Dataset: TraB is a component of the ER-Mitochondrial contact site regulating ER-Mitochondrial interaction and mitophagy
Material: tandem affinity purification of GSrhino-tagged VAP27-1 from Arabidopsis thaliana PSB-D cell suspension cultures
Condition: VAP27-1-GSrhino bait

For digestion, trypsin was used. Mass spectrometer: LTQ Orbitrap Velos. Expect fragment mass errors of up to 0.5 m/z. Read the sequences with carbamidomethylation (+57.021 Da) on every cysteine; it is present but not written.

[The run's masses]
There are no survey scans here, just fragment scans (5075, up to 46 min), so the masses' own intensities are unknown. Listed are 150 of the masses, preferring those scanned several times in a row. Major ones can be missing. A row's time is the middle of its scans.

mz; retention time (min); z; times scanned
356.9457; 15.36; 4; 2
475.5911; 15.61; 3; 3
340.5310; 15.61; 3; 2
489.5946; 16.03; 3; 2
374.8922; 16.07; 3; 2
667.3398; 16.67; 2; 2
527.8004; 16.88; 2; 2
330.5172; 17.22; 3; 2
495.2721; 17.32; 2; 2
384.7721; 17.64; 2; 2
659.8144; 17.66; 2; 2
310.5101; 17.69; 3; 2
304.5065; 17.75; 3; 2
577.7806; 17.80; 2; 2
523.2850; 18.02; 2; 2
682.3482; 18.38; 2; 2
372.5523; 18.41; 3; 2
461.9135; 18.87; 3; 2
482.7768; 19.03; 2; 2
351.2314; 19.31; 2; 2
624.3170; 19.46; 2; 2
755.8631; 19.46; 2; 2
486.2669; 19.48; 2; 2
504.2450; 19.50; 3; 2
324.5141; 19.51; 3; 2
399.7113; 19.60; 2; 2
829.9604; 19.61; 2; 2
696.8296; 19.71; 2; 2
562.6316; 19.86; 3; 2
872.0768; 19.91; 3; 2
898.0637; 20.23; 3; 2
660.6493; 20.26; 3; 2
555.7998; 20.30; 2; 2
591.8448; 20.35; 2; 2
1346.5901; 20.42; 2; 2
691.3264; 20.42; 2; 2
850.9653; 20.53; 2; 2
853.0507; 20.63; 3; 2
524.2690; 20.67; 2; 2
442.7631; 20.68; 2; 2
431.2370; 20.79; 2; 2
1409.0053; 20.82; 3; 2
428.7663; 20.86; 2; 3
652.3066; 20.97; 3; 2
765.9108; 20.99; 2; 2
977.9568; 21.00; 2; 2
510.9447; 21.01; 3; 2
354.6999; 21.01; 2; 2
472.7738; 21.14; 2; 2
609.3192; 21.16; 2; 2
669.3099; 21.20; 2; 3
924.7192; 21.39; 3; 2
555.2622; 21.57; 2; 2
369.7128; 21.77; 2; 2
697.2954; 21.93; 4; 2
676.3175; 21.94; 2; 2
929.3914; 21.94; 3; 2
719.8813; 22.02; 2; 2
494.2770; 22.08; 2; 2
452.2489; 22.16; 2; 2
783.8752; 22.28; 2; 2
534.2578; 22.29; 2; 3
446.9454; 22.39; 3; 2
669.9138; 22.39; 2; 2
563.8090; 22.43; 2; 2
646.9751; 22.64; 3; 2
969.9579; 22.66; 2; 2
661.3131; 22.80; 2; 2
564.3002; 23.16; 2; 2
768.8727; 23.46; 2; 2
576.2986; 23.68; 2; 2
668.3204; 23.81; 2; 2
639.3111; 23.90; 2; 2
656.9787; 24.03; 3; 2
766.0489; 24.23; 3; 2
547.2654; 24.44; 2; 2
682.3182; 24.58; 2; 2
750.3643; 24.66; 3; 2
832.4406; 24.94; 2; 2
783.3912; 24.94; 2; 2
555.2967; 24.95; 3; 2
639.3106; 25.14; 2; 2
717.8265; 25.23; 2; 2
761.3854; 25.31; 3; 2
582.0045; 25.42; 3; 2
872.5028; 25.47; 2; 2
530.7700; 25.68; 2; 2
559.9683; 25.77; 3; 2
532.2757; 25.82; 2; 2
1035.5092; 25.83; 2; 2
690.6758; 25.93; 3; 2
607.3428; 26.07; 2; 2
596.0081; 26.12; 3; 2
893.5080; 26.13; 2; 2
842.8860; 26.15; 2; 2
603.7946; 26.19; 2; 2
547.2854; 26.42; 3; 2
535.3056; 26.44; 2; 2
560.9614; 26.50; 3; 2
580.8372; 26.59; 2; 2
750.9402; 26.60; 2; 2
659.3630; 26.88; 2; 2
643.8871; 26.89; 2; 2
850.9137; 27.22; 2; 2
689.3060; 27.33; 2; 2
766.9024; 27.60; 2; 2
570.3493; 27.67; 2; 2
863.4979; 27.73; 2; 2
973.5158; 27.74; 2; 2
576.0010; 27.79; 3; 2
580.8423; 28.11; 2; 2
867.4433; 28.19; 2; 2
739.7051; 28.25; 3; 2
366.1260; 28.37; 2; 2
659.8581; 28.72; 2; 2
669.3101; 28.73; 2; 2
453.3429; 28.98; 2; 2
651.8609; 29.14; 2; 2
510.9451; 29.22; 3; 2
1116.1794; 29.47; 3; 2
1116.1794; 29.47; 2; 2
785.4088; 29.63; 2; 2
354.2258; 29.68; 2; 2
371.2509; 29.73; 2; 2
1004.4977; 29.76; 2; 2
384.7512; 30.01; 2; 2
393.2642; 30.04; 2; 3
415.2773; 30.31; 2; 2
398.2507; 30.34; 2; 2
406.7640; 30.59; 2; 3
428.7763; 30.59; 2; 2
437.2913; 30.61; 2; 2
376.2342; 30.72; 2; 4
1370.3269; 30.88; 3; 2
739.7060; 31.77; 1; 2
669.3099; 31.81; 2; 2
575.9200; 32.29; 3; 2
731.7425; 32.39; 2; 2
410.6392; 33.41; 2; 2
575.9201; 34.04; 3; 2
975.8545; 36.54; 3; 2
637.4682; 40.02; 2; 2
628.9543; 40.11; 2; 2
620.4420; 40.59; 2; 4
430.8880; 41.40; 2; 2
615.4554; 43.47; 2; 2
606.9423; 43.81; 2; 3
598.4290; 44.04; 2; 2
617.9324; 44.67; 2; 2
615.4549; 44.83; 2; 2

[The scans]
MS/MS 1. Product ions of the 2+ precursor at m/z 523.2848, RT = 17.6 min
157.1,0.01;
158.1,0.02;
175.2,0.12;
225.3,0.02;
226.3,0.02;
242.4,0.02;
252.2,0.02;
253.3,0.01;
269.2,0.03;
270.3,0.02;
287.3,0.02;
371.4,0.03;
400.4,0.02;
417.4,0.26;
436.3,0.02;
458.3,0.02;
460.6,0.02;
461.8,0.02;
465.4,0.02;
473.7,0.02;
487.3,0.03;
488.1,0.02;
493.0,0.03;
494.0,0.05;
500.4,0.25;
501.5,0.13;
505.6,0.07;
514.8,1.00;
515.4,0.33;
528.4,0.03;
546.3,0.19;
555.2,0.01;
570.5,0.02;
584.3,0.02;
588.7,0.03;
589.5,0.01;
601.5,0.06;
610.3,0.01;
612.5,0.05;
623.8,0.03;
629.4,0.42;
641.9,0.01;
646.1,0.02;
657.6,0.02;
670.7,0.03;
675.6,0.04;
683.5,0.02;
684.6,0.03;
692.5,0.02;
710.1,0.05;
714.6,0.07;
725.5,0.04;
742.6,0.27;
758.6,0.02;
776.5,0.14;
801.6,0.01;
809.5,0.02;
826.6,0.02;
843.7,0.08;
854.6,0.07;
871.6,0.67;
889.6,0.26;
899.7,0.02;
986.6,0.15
Explained peaks:
y1: 175.2
y3: 417.4
y4: 546.3
y6: 776.5
y7: 889.6
b3: 371.4
b4: 500.4
b5: 629.4
b6: 742.6
b7: 871.6
y2-NH3: 287.3
y4-H2O: 528.4
y6-H2O: 758.6
b2-H2O: 252.2
b5-NH3: 612.5
b6-NH3: 725.5
b7-NH3: 854.6
a5: 601.5
a6: 714.6
a7: 843.7
p-H2O²⁺: 514.8
Putative IDs:
1. RLTEEIER	0.99

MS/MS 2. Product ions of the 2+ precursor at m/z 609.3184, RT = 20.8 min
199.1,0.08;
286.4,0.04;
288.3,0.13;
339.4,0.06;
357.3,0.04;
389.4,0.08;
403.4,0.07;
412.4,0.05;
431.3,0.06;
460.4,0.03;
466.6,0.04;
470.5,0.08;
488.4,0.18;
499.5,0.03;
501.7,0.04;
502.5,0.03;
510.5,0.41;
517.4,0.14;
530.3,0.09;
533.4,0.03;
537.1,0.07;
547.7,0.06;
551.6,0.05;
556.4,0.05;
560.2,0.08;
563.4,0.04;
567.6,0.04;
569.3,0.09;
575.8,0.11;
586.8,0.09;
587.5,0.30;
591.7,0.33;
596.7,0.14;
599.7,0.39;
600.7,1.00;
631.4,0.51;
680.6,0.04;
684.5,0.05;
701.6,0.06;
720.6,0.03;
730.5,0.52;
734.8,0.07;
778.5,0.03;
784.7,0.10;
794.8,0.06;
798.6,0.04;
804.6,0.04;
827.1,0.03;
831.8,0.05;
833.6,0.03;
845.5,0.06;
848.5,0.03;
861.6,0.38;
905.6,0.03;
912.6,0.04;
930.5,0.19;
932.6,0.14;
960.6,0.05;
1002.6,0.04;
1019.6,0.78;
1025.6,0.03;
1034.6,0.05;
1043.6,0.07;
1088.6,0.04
Explained peaks:
y2: 288.3
y3: 403.4
y4: 517.4
y5: 631.4
y6: 730.5
y7: 861.6
y7²⁺: 431.3
y8: 932.6
y9: 1019.6
y9²⁺: 510.5
b2: 199.1
b4: 357.3
b5: 488.4
b6: 587.5
b7: 701.6
b9: 930.5
b10: 1043.6
y9-NH3: 1002.6
b4-H2O: 339.4
b6-H2O: 569.3
b7-NH3: 684.5
b9-H2O: 912.6
b10-H2O: 1025.6
p-H2O²⁺: 600.7
Putative IDs:
1. VVSAMVNNDLR	0.99

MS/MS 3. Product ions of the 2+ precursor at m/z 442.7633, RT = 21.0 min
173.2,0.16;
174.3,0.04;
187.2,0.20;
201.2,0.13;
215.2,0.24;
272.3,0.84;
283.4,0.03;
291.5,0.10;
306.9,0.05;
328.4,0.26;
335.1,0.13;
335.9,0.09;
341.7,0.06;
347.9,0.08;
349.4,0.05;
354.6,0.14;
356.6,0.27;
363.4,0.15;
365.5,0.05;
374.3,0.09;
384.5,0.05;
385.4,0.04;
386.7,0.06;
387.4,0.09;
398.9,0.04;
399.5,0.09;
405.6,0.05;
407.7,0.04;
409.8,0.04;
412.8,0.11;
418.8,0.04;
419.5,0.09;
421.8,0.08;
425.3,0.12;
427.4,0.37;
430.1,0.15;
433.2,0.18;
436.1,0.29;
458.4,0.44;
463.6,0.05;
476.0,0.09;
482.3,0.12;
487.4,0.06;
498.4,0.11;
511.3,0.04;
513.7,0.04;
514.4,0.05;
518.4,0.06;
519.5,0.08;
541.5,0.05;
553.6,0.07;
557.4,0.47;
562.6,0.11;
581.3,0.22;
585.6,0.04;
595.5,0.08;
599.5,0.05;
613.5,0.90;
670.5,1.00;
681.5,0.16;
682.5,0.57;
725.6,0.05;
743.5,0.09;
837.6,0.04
Explained peaks:
y2: 272.3
y3: 387.4
y4: 458.4
y5: 557.4
y6: 670.5
b2: 215.2
b3: 328.4
b4: 427.4
b5: 498.4
b6: 613.5
b6-H2O: 595.5
a2: 187.2
Putative IDs:
1. TLLVADPR	0.99

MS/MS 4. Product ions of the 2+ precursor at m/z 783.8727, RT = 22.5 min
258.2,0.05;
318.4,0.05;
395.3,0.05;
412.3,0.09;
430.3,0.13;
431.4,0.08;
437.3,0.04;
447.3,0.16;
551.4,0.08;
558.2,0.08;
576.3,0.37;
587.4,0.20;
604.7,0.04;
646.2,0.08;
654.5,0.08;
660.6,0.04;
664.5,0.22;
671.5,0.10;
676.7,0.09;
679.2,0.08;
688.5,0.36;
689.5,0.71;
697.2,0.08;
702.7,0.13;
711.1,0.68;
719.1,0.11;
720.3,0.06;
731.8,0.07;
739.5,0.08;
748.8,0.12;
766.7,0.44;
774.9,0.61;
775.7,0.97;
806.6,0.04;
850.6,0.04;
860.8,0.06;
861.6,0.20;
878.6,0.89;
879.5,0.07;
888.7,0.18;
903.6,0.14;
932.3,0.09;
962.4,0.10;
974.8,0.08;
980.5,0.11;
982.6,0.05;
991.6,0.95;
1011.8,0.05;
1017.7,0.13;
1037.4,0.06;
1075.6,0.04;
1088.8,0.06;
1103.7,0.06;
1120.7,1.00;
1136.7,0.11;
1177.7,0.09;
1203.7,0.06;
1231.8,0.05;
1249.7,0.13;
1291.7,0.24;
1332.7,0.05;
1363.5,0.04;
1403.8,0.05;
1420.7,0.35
Explained peaks:
y4: 447.3
y5: 576.3
y6: 689.5
y8: 903.6
b4: 437.3
b5: 551.4
b6: 664.5
b8: 878.6
b9: 991.6
b10: 1120.7
b11: 1177.7
b12: 1291.7
b13: 1420.7
b13²⁺: 711.1
y2-H2O: 258.2
y4-NH3: 430.3
y6-H2O: 671.5
y11-H2O: 1249.7
b8-NH3: 861.6
b10-NH3: 1103.7
b13-NH3: 1403.8
a8: 850.6
p-H2O²⁺: 774.9
b8 iso1: 879.5
Putative IDs:
1. LGEHNIDVLEGNEQ	0.99

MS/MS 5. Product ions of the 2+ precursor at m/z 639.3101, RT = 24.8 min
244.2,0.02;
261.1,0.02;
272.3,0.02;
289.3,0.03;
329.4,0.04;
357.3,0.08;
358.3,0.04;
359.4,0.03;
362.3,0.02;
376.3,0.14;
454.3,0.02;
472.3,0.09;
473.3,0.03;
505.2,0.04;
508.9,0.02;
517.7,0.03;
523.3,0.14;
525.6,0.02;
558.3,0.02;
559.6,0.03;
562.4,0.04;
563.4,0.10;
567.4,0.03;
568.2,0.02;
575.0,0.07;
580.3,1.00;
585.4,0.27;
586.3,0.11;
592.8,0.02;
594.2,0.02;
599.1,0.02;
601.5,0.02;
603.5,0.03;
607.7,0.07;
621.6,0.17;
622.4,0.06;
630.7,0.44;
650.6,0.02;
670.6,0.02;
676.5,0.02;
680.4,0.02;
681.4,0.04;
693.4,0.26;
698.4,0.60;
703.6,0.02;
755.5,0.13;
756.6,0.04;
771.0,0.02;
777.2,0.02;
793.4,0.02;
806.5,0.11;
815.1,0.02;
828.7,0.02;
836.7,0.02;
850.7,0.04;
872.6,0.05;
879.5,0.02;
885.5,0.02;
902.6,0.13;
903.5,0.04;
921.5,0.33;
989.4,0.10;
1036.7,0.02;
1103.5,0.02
Explained peaks:
y2: 289.3
y3: 376.3
y4: 523.3
y5: 580.3
y6: 693.4
y7: 806.5
y8: 921.5
y10²⁺: 575.0
b3: 357.3
b4: 472.3
b5: 585.4
b6: 698.4
b7: 755.5
b8: 902.6
b9: 989.4
b10: 1103.5
y4-H2O: 505.2
y5-H2O: 562.4
y5-NH3: 563.4
b5-H2O: 567.4
b6-H2O: 680.4
b6-NH3: 681.4
a3: 329.4
p-H2O²⁺: 630.7
b4 iso1: 473.3
b5 iso1: 586.3
b7 iso1: 756.6
Putative IDs:
1. [Acetyl]-SNIDLIGM[Oxidation]SNR	0.99

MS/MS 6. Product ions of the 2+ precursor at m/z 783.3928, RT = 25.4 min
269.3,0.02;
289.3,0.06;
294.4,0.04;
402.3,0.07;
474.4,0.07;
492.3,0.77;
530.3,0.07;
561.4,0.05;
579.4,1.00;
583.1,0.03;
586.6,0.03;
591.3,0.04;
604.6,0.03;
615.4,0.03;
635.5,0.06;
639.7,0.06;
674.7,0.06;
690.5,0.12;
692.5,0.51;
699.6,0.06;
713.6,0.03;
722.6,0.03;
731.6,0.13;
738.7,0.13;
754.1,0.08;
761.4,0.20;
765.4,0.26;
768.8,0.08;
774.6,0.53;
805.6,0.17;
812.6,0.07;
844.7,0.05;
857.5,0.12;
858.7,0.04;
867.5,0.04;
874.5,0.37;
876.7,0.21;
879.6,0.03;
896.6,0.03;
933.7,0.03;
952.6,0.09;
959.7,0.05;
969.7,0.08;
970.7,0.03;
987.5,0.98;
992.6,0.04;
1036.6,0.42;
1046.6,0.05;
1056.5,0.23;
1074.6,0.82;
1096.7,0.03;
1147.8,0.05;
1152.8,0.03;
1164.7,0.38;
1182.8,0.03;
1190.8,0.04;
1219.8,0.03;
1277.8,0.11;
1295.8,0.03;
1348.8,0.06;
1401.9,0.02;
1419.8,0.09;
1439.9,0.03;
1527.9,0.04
Explained peaks:
y2: 294.4
y4: 492.3
y5: 579.4
y6: 692.5
y7: 805.6
y8: 876.7
y9: 1036.6
y10: 1164.7
y10²⁺: 583.1
y11: 1277.8
y11²⁺: 639.7
y12: 1348.8
b3: 289.3
b4: 402.3
b5: 530.3
b6: 690.5
b7: 761.4
b8: 874.5
b9: 987.5
b10: 1074.6
b13: 1419.8
y4-H2O: 474.4
y5-H2O: 561.4
y10-NH3: 1147.8
b8-NH3: 857.5
b9-H2O: 969.7
b10-H2O: 1056.5
b13-H2O: 1401.9
a9: 959.7
a10: 1046.6
p-H2O²⁺: 774.6
Putative IDs:
1. GCALQCAILSPTFK	0.99

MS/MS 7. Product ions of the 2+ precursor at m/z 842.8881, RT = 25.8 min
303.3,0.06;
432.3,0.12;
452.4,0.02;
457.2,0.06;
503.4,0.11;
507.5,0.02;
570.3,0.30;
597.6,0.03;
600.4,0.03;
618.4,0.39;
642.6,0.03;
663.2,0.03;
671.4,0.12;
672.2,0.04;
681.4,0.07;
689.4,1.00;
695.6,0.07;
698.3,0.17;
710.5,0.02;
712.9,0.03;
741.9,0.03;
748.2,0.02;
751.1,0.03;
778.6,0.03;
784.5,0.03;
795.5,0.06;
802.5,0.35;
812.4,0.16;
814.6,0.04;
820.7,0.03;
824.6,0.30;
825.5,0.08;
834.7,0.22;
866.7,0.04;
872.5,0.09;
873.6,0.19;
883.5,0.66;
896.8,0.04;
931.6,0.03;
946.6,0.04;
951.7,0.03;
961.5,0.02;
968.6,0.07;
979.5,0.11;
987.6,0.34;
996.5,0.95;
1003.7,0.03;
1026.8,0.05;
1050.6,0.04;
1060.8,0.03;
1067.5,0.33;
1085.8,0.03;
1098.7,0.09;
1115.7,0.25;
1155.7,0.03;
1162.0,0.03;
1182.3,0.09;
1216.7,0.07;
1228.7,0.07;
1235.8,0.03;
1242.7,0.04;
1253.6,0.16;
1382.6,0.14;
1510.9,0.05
Explained peaks:
y2: 303.3
y3: 432.3
y4: 503.4
y5: 618.4
y6: 689.4
y7: 802.5
y8: 873.6
y9: 987.6
y10: 1115.7
y11: 1228.7
b4: 457.2
b5: 570.3
b6: 698.3
b7: 812.4
b8: 883.5
b9: 996.5
b10: 1067.5
b12: 1253.6
b13: 1382.6
b14: 1510.9
y5-H2O: 600.4
y6-H2O: 671.4
y10-NH3: 1098.7
b6-NH3: 681.4
b7-NH3: 795.5
b9-NH3: 979.5
b10-NH3: 1050.6
a9: 968.6
y6-H2O iso1: 672.2
Putative IDs:
1. [Gln->pyro-Glu]-QCANLQNAIADAEQR	0.99

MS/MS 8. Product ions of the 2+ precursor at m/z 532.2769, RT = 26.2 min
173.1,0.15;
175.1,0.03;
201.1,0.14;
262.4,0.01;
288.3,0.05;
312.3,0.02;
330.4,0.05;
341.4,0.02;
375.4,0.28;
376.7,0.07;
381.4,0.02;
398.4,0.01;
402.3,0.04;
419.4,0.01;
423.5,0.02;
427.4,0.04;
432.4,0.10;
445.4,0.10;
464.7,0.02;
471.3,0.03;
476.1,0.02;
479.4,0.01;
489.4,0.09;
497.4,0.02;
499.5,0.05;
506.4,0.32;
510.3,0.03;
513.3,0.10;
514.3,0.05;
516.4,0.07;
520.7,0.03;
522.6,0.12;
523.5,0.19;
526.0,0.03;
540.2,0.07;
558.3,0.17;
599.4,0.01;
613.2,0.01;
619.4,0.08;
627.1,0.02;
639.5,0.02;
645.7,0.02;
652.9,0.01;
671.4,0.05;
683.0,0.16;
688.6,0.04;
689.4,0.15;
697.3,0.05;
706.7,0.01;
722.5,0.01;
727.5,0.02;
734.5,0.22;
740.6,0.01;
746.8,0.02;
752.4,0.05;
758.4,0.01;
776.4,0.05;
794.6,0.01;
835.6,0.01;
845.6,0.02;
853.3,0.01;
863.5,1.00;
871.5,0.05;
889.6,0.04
Explained peaks:
y1: 175.1
y2: 288.3
y3: 375.4
y4: 506.4
y5: 619.4
y6: 734.5
y7: 863.5
y7²⁺: 432.4
b2: 201.1
b3: 330.4
b4: 445.4
b5: 558.3
b6: 689.4
b7: 776.4
b8: 889.6
y7-H2O: 845.6
b3-H2O: 312.3
b4-H2O: 427.4
b6-H2O: 671.4
b8-H2O: 871.5
a2: 173.1
p-H2O²⁺: 523.5
Putative IDs:
1. SIEDLMSIR	0.99

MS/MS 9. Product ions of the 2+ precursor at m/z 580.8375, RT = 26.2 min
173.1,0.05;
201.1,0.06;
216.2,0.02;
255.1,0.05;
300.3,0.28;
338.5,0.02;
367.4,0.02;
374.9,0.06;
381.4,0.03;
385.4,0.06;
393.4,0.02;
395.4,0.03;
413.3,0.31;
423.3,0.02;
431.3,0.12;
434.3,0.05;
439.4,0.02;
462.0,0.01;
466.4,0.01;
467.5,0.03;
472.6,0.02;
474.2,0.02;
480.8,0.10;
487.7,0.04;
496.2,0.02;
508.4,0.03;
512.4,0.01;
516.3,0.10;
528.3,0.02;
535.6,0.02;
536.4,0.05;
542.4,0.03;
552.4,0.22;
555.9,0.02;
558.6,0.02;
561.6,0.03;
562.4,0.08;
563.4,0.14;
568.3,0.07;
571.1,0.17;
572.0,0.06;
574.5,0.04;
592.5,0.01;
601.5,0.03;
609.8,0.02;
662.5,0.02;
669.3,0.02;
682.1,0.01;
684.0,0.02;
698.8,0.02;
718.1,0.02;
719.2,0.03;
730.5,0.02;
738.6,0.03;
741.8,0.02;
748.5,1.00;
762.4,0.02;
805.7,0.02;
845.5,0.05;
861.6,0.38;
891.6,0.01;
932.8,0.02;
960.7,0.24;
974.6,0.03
Explained peaks:
y3: 423.3
y4: 552.4
y6: 748.5
y6²⁺: 374.9
y7: 861.6
y7²⁺: 431.3
y8: 960.7
y8²⁺: 480.8
b2: 201.1
b3: 300.3
b4: 413.3
b7: 738.6
y6-H2O: 730.5
b4-H2O: 395.4
a2: 173.1
a4: 385.4
Putative IDs:
1. SLVLPVETFR	0.99

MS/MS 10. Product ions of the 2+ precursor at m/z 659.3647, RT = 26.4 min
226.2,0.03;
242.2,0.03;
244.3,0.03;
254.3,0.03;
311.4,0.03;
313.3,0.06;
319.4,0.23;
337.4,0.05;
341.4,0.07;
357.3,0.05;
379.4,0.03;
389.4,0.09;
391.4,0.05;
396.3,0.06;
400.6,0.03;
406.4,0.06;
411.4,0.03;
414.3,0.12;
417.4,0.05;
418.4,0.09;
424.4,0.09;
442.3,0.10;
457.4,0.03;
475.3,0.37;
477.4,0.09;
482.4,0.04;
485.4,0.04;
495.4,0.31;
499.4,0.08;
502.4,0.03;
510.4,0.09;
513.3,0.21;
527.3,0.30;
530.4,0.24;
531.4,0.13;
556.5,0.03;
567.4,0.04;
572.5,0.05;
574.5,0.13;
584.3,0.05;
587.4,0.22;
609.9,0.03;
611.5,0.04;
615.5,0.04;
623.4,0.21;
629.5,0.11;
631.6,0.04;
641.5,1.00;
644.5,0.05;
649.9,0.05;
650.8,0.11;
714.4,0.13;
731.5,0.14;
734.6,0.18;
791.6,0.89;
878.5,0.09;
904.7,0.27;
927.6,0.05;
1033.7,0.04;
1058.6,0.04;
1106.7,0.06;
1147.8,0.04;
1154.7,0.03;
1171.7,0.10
Explained peaks:
y3: 391.4
y5: 587.4
y6: 734.6
y7: 791.6
y8: 904.7
y9: 1033.7
y10: 1147.8
y10²⁺: 574.5
b4: 414.3
b5: 527.3
b6: 584.3
b7: 731.5
b9: 927.6
b10: 1058.6
b11: 1171.7
y2-H2O: 242.2
b5-NH3: 510.4
b6-NH3: 567.4
b7-NH3: 714.4
b11-NH3: 1154.7
a5: 499.4
a6: 556.5
p-H2O²⁺: 650.8
Putative IDs:
1. VANEIGFPVMIK	0.99

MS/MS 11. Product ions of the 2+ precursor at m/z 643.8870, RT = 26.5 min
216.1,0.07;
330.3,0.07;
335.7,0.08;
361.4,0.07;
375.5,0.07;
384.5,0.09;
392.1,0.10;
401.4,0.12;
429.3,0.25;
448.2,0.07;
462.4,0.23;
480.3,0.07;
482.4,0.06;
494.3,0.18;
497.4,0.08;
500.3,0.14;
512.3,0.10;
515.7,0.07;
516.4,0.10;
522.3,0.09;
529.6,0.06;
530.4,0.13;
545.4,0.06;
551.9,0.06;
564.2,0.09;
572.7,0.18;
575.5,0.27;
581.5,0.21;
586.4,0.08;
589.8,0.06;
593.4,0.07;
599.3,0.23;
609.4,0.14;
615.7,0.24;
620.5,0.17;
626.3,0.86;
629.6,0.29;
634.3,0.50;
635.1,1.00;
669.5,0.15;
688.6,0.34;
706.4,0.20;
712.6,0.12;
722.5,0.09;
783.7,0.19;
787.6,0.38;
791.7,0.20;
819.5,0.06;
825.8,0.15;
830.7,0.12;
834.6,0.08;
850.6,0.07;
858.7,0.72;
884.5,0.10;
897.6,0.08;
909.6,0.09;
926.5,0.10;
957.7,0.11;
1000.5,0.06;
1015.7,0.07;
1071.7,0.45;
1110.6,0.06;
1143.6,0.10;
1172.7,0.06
Explained peaks:
y3: 361.4
y4: 462.4
y5: 575.5
y6: 688.6
y7: 787.6
y8: 858.7
y9: 957.7
y10: 1071.7
b2: 216.1
b3: 330.3
b4: 429.3
b5: 500.3
b7: 712.6
b5-H2O: 482.4
b6-H2O: 581.5
b9-NH3: 909.6
p-H2O²⁺: 635.1
Putative IDs:
1. SQNVAVLLTTLK	0.99

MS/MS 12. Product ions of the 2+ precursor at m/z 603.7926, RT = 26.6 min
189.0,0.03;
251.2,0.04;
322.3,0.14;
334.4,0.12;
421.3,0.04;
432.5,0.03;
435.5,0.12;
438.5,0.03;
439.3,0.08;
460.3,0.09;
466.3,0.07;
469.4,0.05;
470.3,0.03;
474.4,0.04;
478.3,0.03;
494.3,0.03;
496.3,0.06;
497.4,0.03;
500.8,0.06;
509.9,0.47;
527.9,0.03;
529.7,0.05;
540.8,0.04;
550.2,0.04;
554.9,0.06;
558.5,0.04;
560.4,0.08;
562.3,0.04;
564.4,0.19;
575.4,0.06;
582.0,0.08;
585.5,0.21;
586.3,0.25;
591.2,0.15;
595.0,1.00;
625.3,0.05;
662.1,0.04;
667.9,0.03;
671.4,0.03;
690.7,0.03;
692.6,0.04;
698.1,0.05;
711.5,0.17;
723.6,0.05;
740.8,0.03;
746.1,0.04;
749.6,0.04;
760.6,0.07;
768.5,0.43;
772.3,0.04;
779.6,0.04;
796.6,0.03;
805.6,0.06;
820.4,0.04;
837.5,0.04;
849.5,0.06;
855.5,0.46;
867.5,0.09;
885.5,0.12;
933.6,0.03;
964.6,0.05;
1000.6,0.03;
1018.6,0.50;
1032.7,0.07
Explained peaks:
y2: 322.3
y3: 435.5
y4: 564.4
y5: 711.5
y6: 768.5
y7: 855.5
y8: 1018.6
y8²⁺: 509.9
b4: 439.3
b5: 496.3
b7: 772.3
b8: 885.5
b9: 1032.7
y7-H2O: 837.5
y8-H2O: 1000.6
b3-H2O: 334.4
b4-H2O: 421.3
b5-H2O: 478.3
b6-H2O: 625.3
b8-H2O: 867.5
p-H2O²⁺: 595.0
Putative IDs:
1. STYSGFELFR	0.99

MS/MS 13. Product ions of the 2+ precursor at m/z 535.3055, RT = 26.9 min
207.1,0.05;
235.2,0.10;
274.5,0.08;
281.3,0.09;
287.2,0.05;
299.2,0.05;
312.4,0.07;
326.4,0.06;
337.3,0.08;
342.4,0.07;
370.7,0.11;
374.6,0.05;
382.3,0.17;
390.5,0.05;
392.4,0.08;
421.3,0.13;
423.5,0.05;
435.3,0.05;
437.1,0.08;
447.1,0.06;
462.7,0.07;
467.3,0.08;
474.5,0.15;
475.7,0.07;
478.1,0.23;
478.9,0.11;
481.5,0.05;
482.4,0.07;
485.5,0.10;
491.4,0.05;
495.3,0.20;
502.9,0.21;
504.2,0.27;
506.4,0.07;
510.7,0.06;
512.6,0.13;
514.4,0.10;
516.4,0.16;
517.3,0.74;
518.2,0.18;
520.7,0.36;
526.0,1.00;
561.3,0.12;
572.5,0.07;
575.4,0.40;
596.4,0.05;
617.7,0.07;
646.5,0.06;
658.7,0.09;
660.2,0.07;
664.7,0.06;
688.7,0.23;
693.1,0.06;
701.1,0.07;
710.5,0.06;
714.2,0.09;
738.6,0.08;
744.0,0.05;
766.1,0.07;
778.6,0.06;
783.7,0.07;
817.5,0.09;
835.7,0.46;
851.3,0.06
Explained peaks:
y2: 274.5
y4: 474.5
y5: 575.4
y6: 688.7
y7: 835.7
b2: 235.2
b3: 382.3
b4: 495.3
b5: 596.4
b7-H2O: 778.6
p-H2O²⁺: 526.0
Putative IDs:
1. YAFLTSLVR	0.99

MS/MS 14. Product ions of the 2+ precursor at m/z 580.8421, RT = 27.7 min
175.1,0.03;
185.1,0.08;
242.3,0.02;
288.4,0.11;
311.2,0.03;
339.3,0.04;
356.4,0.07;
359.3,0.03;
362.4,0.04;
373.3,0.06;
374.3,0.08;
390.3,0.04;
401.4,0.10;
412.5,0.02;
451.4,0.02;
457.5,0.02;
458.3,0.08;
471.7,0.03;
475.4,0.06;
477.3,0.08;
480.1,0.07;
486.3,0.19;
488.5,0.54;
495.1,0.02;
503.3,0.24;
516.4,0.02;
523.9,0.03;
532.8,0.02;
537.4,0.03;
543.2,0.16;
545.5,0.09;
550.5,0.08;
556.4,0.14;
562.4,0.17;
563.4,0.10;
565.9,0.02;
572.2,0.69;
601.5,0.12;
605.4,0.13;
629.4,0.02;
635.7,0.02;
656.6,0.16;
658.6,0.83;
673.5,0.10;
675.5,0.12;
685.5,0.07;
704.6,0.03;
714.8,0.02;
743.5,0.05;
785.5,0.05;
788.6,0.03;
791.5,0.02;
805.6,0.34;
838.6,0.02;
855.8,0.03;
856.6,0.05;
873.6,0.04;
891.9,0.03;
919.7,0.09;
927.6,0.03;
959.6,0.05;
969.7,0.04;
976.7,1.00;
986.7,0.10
Explained peaks:
y1: 175.1
y2: 288.4
y3: 401.4
y4: 488.5
y5: 601.5
y6: 658.6
y7: 805.6
y8: 919.7
y9: 976.7
y10²⁺: 545.5
b3: 242.3
b4: 356.4
b5: 503.3
b7: 673.5
b9: 873.6
b10: 986.7
y7-NH3: 788.6
y9-NH3: 959.6
b4-NH3: 339.3
b5-NH3: 486.3
b8-NH3: 743.5
b9-NH3: 856.6
b10-NH3: 969.7
a5: 475.4
p-H2O²⁺: 572.2
Putative IDs:
1. AIGNFGLSLLR	0.99

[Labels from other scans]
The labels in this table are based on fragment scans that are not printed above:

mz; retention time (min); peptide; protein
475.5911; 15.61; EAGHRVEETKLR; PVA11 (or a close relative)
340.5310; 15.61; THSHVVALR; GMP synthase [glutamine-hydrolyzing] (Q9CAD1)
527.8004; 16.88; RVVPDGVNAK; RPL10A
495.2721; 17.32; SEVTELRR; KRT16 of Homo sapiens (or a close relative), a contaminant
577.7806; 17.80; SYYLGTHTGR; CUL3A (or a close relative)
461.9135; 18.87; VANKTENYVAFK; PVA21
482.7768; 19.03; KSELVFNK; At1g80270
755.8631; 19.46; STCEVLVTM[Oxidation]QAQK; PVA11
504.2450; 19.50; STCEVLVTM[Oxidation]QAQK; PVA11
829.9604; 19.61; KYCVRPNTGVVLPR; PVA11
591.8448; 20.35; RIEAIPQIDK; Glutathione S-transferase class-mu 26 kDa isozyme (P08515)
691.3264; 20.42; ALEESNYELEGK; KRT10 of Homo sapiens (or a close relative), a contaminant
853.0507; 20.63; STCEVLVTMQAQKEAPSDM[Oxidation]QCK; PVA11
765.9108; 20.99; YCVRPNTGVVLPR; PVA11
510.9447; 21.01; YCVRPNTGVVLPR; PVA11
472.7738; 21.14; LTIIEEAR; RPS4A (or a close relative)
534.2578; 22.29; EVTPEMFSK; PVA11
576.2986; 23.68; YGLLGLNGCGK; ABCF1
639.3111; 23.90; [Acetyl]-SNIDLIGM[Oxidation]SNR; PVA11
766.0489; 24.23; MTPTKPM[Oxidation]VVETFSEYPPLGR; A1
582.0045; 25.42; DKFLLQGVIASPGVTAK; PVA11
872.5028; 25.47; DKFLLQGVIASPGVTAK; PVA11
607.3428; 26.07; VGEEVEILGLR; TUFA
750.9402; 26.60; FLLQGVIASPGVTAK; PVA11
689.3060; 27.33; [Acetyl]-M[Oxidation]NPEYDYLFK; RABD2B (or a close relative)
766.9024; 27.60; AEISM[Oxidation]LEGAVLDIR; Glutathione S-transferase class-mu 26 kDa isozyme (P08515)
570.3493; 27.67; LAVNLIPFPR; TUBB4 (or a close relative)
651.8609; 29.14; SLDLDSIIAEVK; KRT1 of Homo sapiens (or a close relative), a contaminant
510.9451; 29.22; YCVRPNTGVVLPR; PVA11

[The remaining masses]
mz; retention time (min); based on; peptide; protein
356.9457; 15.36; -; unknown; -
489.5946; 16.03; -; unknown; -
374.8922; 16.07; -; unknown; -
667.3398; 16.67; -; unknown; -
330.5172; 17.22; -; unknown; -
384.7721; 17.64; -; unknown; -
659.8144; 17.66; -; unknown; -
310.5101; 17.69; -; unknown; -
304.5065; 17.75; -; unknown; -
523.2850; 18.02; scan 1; RLTEEIER; CUL3A
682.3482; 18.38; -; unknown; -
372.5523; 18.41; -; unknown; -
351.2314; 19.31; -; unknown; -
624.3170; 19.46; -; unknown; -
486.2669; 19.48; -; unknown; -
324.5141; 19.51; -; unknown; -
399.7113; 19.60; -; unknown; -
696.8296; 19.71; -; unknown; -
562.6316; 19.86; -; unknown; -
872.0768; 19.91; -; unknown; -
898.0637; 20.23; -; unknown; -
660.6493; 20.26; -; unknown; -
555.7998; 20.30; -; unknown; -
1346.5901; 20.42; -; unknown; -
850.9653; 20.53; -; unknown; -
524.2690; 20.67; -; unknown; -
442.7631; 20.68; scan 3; TLLVADPR; RPS16C (or a close relative)
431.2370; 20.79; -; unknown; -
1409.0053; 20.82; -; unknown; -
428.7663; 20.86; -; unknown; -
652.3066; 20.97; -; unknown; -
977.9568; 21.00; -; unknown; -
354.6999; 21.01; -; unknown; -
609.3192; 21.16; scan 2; VVSAMVNNDLR; SEC31B
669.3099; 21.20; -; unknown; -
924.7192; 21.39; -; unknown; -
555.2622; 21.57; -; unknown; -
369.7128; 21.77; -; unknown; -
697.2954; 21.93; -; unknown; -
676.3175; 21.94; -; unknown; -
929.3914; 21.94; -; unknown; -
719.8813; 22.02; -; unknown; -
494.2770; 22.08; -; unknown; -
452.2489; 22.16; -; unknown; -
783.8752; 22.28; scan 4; LGEHNIDVLEGNEQ; Trypsin (P00761) of Sus scrofa, a contaminant
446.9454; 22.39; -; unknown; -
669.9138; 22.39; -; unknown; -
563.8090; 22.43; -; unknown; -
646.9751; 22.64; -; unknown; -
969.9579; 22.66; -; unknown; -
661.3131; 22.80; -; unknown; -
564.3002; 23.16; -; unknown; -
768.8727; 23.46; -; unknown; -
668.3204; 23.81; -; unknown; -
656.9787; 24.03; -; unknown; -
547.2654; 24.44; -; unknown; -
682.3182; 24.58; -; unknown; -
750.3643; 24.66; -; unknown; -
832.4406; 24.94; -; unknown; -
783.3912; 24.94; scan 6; GCALQCAILSPTFK; HSP70-14 (or a close relative)
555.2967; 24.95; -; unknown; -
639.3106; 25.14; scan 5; [Acetyl]-SNIDLIGM[Oxidation]SNR; PVA11
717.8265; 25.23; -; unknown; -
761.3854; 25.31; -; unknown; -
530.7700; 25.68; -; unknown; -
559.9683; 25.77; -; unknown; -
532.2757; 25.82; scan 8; SIEDLMSIR; Rab-GAP TBC domain-containing protein (A0A178V6P5)
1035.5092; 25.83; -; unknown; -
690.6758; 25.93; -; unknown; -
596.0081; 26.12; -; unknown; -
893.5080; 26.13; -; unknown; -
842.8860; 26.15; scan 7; [Gln->pyro-Glu]-QCANLQNAIADAEQR; KRT5 of Homo sapiens (or a close relative), a contaminant
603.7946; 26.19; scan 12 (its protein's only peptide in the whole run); STYSGFELFR; TIF3B1 (rests on one peptide)
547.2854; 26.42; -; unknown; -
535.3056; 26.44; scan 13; YAFLTSLVR; BIG5
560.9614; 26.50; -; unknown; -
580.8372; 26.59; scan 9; SLVLPVETFR; TPLATE
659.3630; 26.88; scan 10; VANEIGFPVMIK; CAC2
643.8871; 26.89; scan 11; SQNVAVLLTTLK; FH10
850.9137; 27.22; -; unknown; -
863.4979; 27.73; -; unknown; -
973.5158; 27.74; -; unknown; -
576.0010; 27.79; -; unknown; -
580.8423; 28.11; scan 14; AIGNFGLSLLR; At2g05830
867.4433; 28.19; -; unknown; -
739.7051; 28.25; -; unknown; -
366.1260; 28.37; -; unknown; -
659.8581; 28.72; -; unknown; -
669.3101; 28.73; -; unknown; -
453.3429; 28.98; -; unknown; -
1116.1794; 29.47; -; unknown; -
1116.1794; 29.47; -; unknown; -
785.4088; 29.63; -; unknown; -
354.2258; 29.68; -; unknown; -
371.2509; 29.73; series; probably an ethoxylated polymer, in a series 44.026 Da apart in neutral mass; -
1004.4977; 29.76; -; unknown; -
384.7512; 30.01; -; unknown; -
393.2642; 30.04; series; probably an ethoxylated polymer, in a series 44.026 Da apart in neutral mass; -
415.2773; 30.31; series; probably an ethoxylated polymer, in a series 44.026 Da apart in neutral mass; -
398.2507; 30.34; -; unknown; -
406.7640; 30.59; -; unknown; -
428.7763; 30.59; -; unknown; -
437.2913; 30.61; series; probably an ethoxylated polymer, in a series 44.026 Da apart in neutral mass; -
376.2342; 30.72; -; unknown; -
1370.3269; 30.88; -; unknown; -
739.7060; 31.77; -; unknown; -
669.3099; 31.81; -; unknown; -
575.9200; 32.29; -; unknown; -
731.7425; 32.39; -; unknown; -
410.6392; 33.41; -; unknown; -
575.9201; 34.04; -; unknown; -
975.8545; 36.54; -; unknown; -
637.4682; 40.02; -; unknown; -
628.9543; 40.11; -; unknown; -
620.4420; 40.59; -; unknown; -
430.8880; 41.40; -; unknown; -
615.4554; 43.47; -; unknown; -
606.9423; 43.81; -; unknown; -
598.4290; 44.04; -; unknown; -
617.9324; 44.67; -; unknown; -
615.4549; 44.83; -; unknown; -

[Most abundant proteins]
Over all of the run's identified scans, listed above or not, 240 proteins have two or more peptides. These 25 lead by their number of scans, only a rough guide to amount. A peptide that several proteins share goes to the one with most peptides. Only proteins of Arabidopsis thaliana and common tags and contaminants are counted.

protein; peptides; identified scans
Vesicle-associated protein 1-1 (PVA11, Q8VZ95); 37; 103
Keratin, type I cytoskeletal 10 (KRT10, P13645, Homo sapiens), a common contaminant; 36; 55
Keratin, type II cytoskeletal 1 (KRT1, P04264, Homo sapiens), a common contaminant; 33; 55
Trypsin (P00761, Sus scrofa), a common contaminant; 6; 40
Keratin, type II cytoskeletal 2 epidermal (KRT2, P35908, Homo sapiens), a common contaminant; 24; 38
Glutathione S-transferase class-mu 26 kDa isozyme (P08515, Schistosoma japonicum); 17; 37
Tubulin beta-4 chain (TUBB4, P24636); 20; 34
Keratin, type II cytoskeletal 5 (KRT5, P13647, Homo sapiens), a common contaminant; 19; 34
Cullin-3A (CUL3A, Q9ZVH4); 24; 33
Elongation factor 2 (LOS1, Q9ASR1); 24; 33
Heat shock 70 kDa protein 1 (HSP70-1, P22953); 17; 28
Keratin, type I cytoskeletal 9 (KRT9, P35527, Homo sapiens), a common contaminant; 16; 28
Keratin, type I cytoskeletal 14 (KRT14, P02533, Homo sapiens), a common contaminant; 21; 26
Heat shock protein 90-2 (HSP90-2, P55737) (or a close relative); 18; 26
Vesicle-associated protein 1-2 (PVA12, Q9SHC8); 15; 26
Actin-7 (ACT7, P53492); 13; 25
Protein transport protein SEC31 homolog B (SEC31B, Q8L611); 20; 24
Cullin-associated NEDD8-dissociated protein 1 (CAND1, Q8L5Y6); 18; 23
Tubulin alpha-2 chain (TUBA2, B9DGT7); 15; 22
Heat shock 70 kDa protein BIP1 (BIP1, Q9LKR3) (or a close relative); 15; 22
Protein TIC110, chloroplastic (TIC110, Q8LPR9); 18; 21
Elongation factor 1-alpha 1 (A1, P0DH99); 15; 20
Probable disease resistance protein At5g66910 (At5g66910, Q9FKZ0); 15; 18
Eukaryotic initiation factor 4A-2 (TIF4A-2, P41377); 14; 18
Keratin, type II cytoskeletal 6A (KRT6A, P02538, Homo sapiens), a common contaminant; 12; 18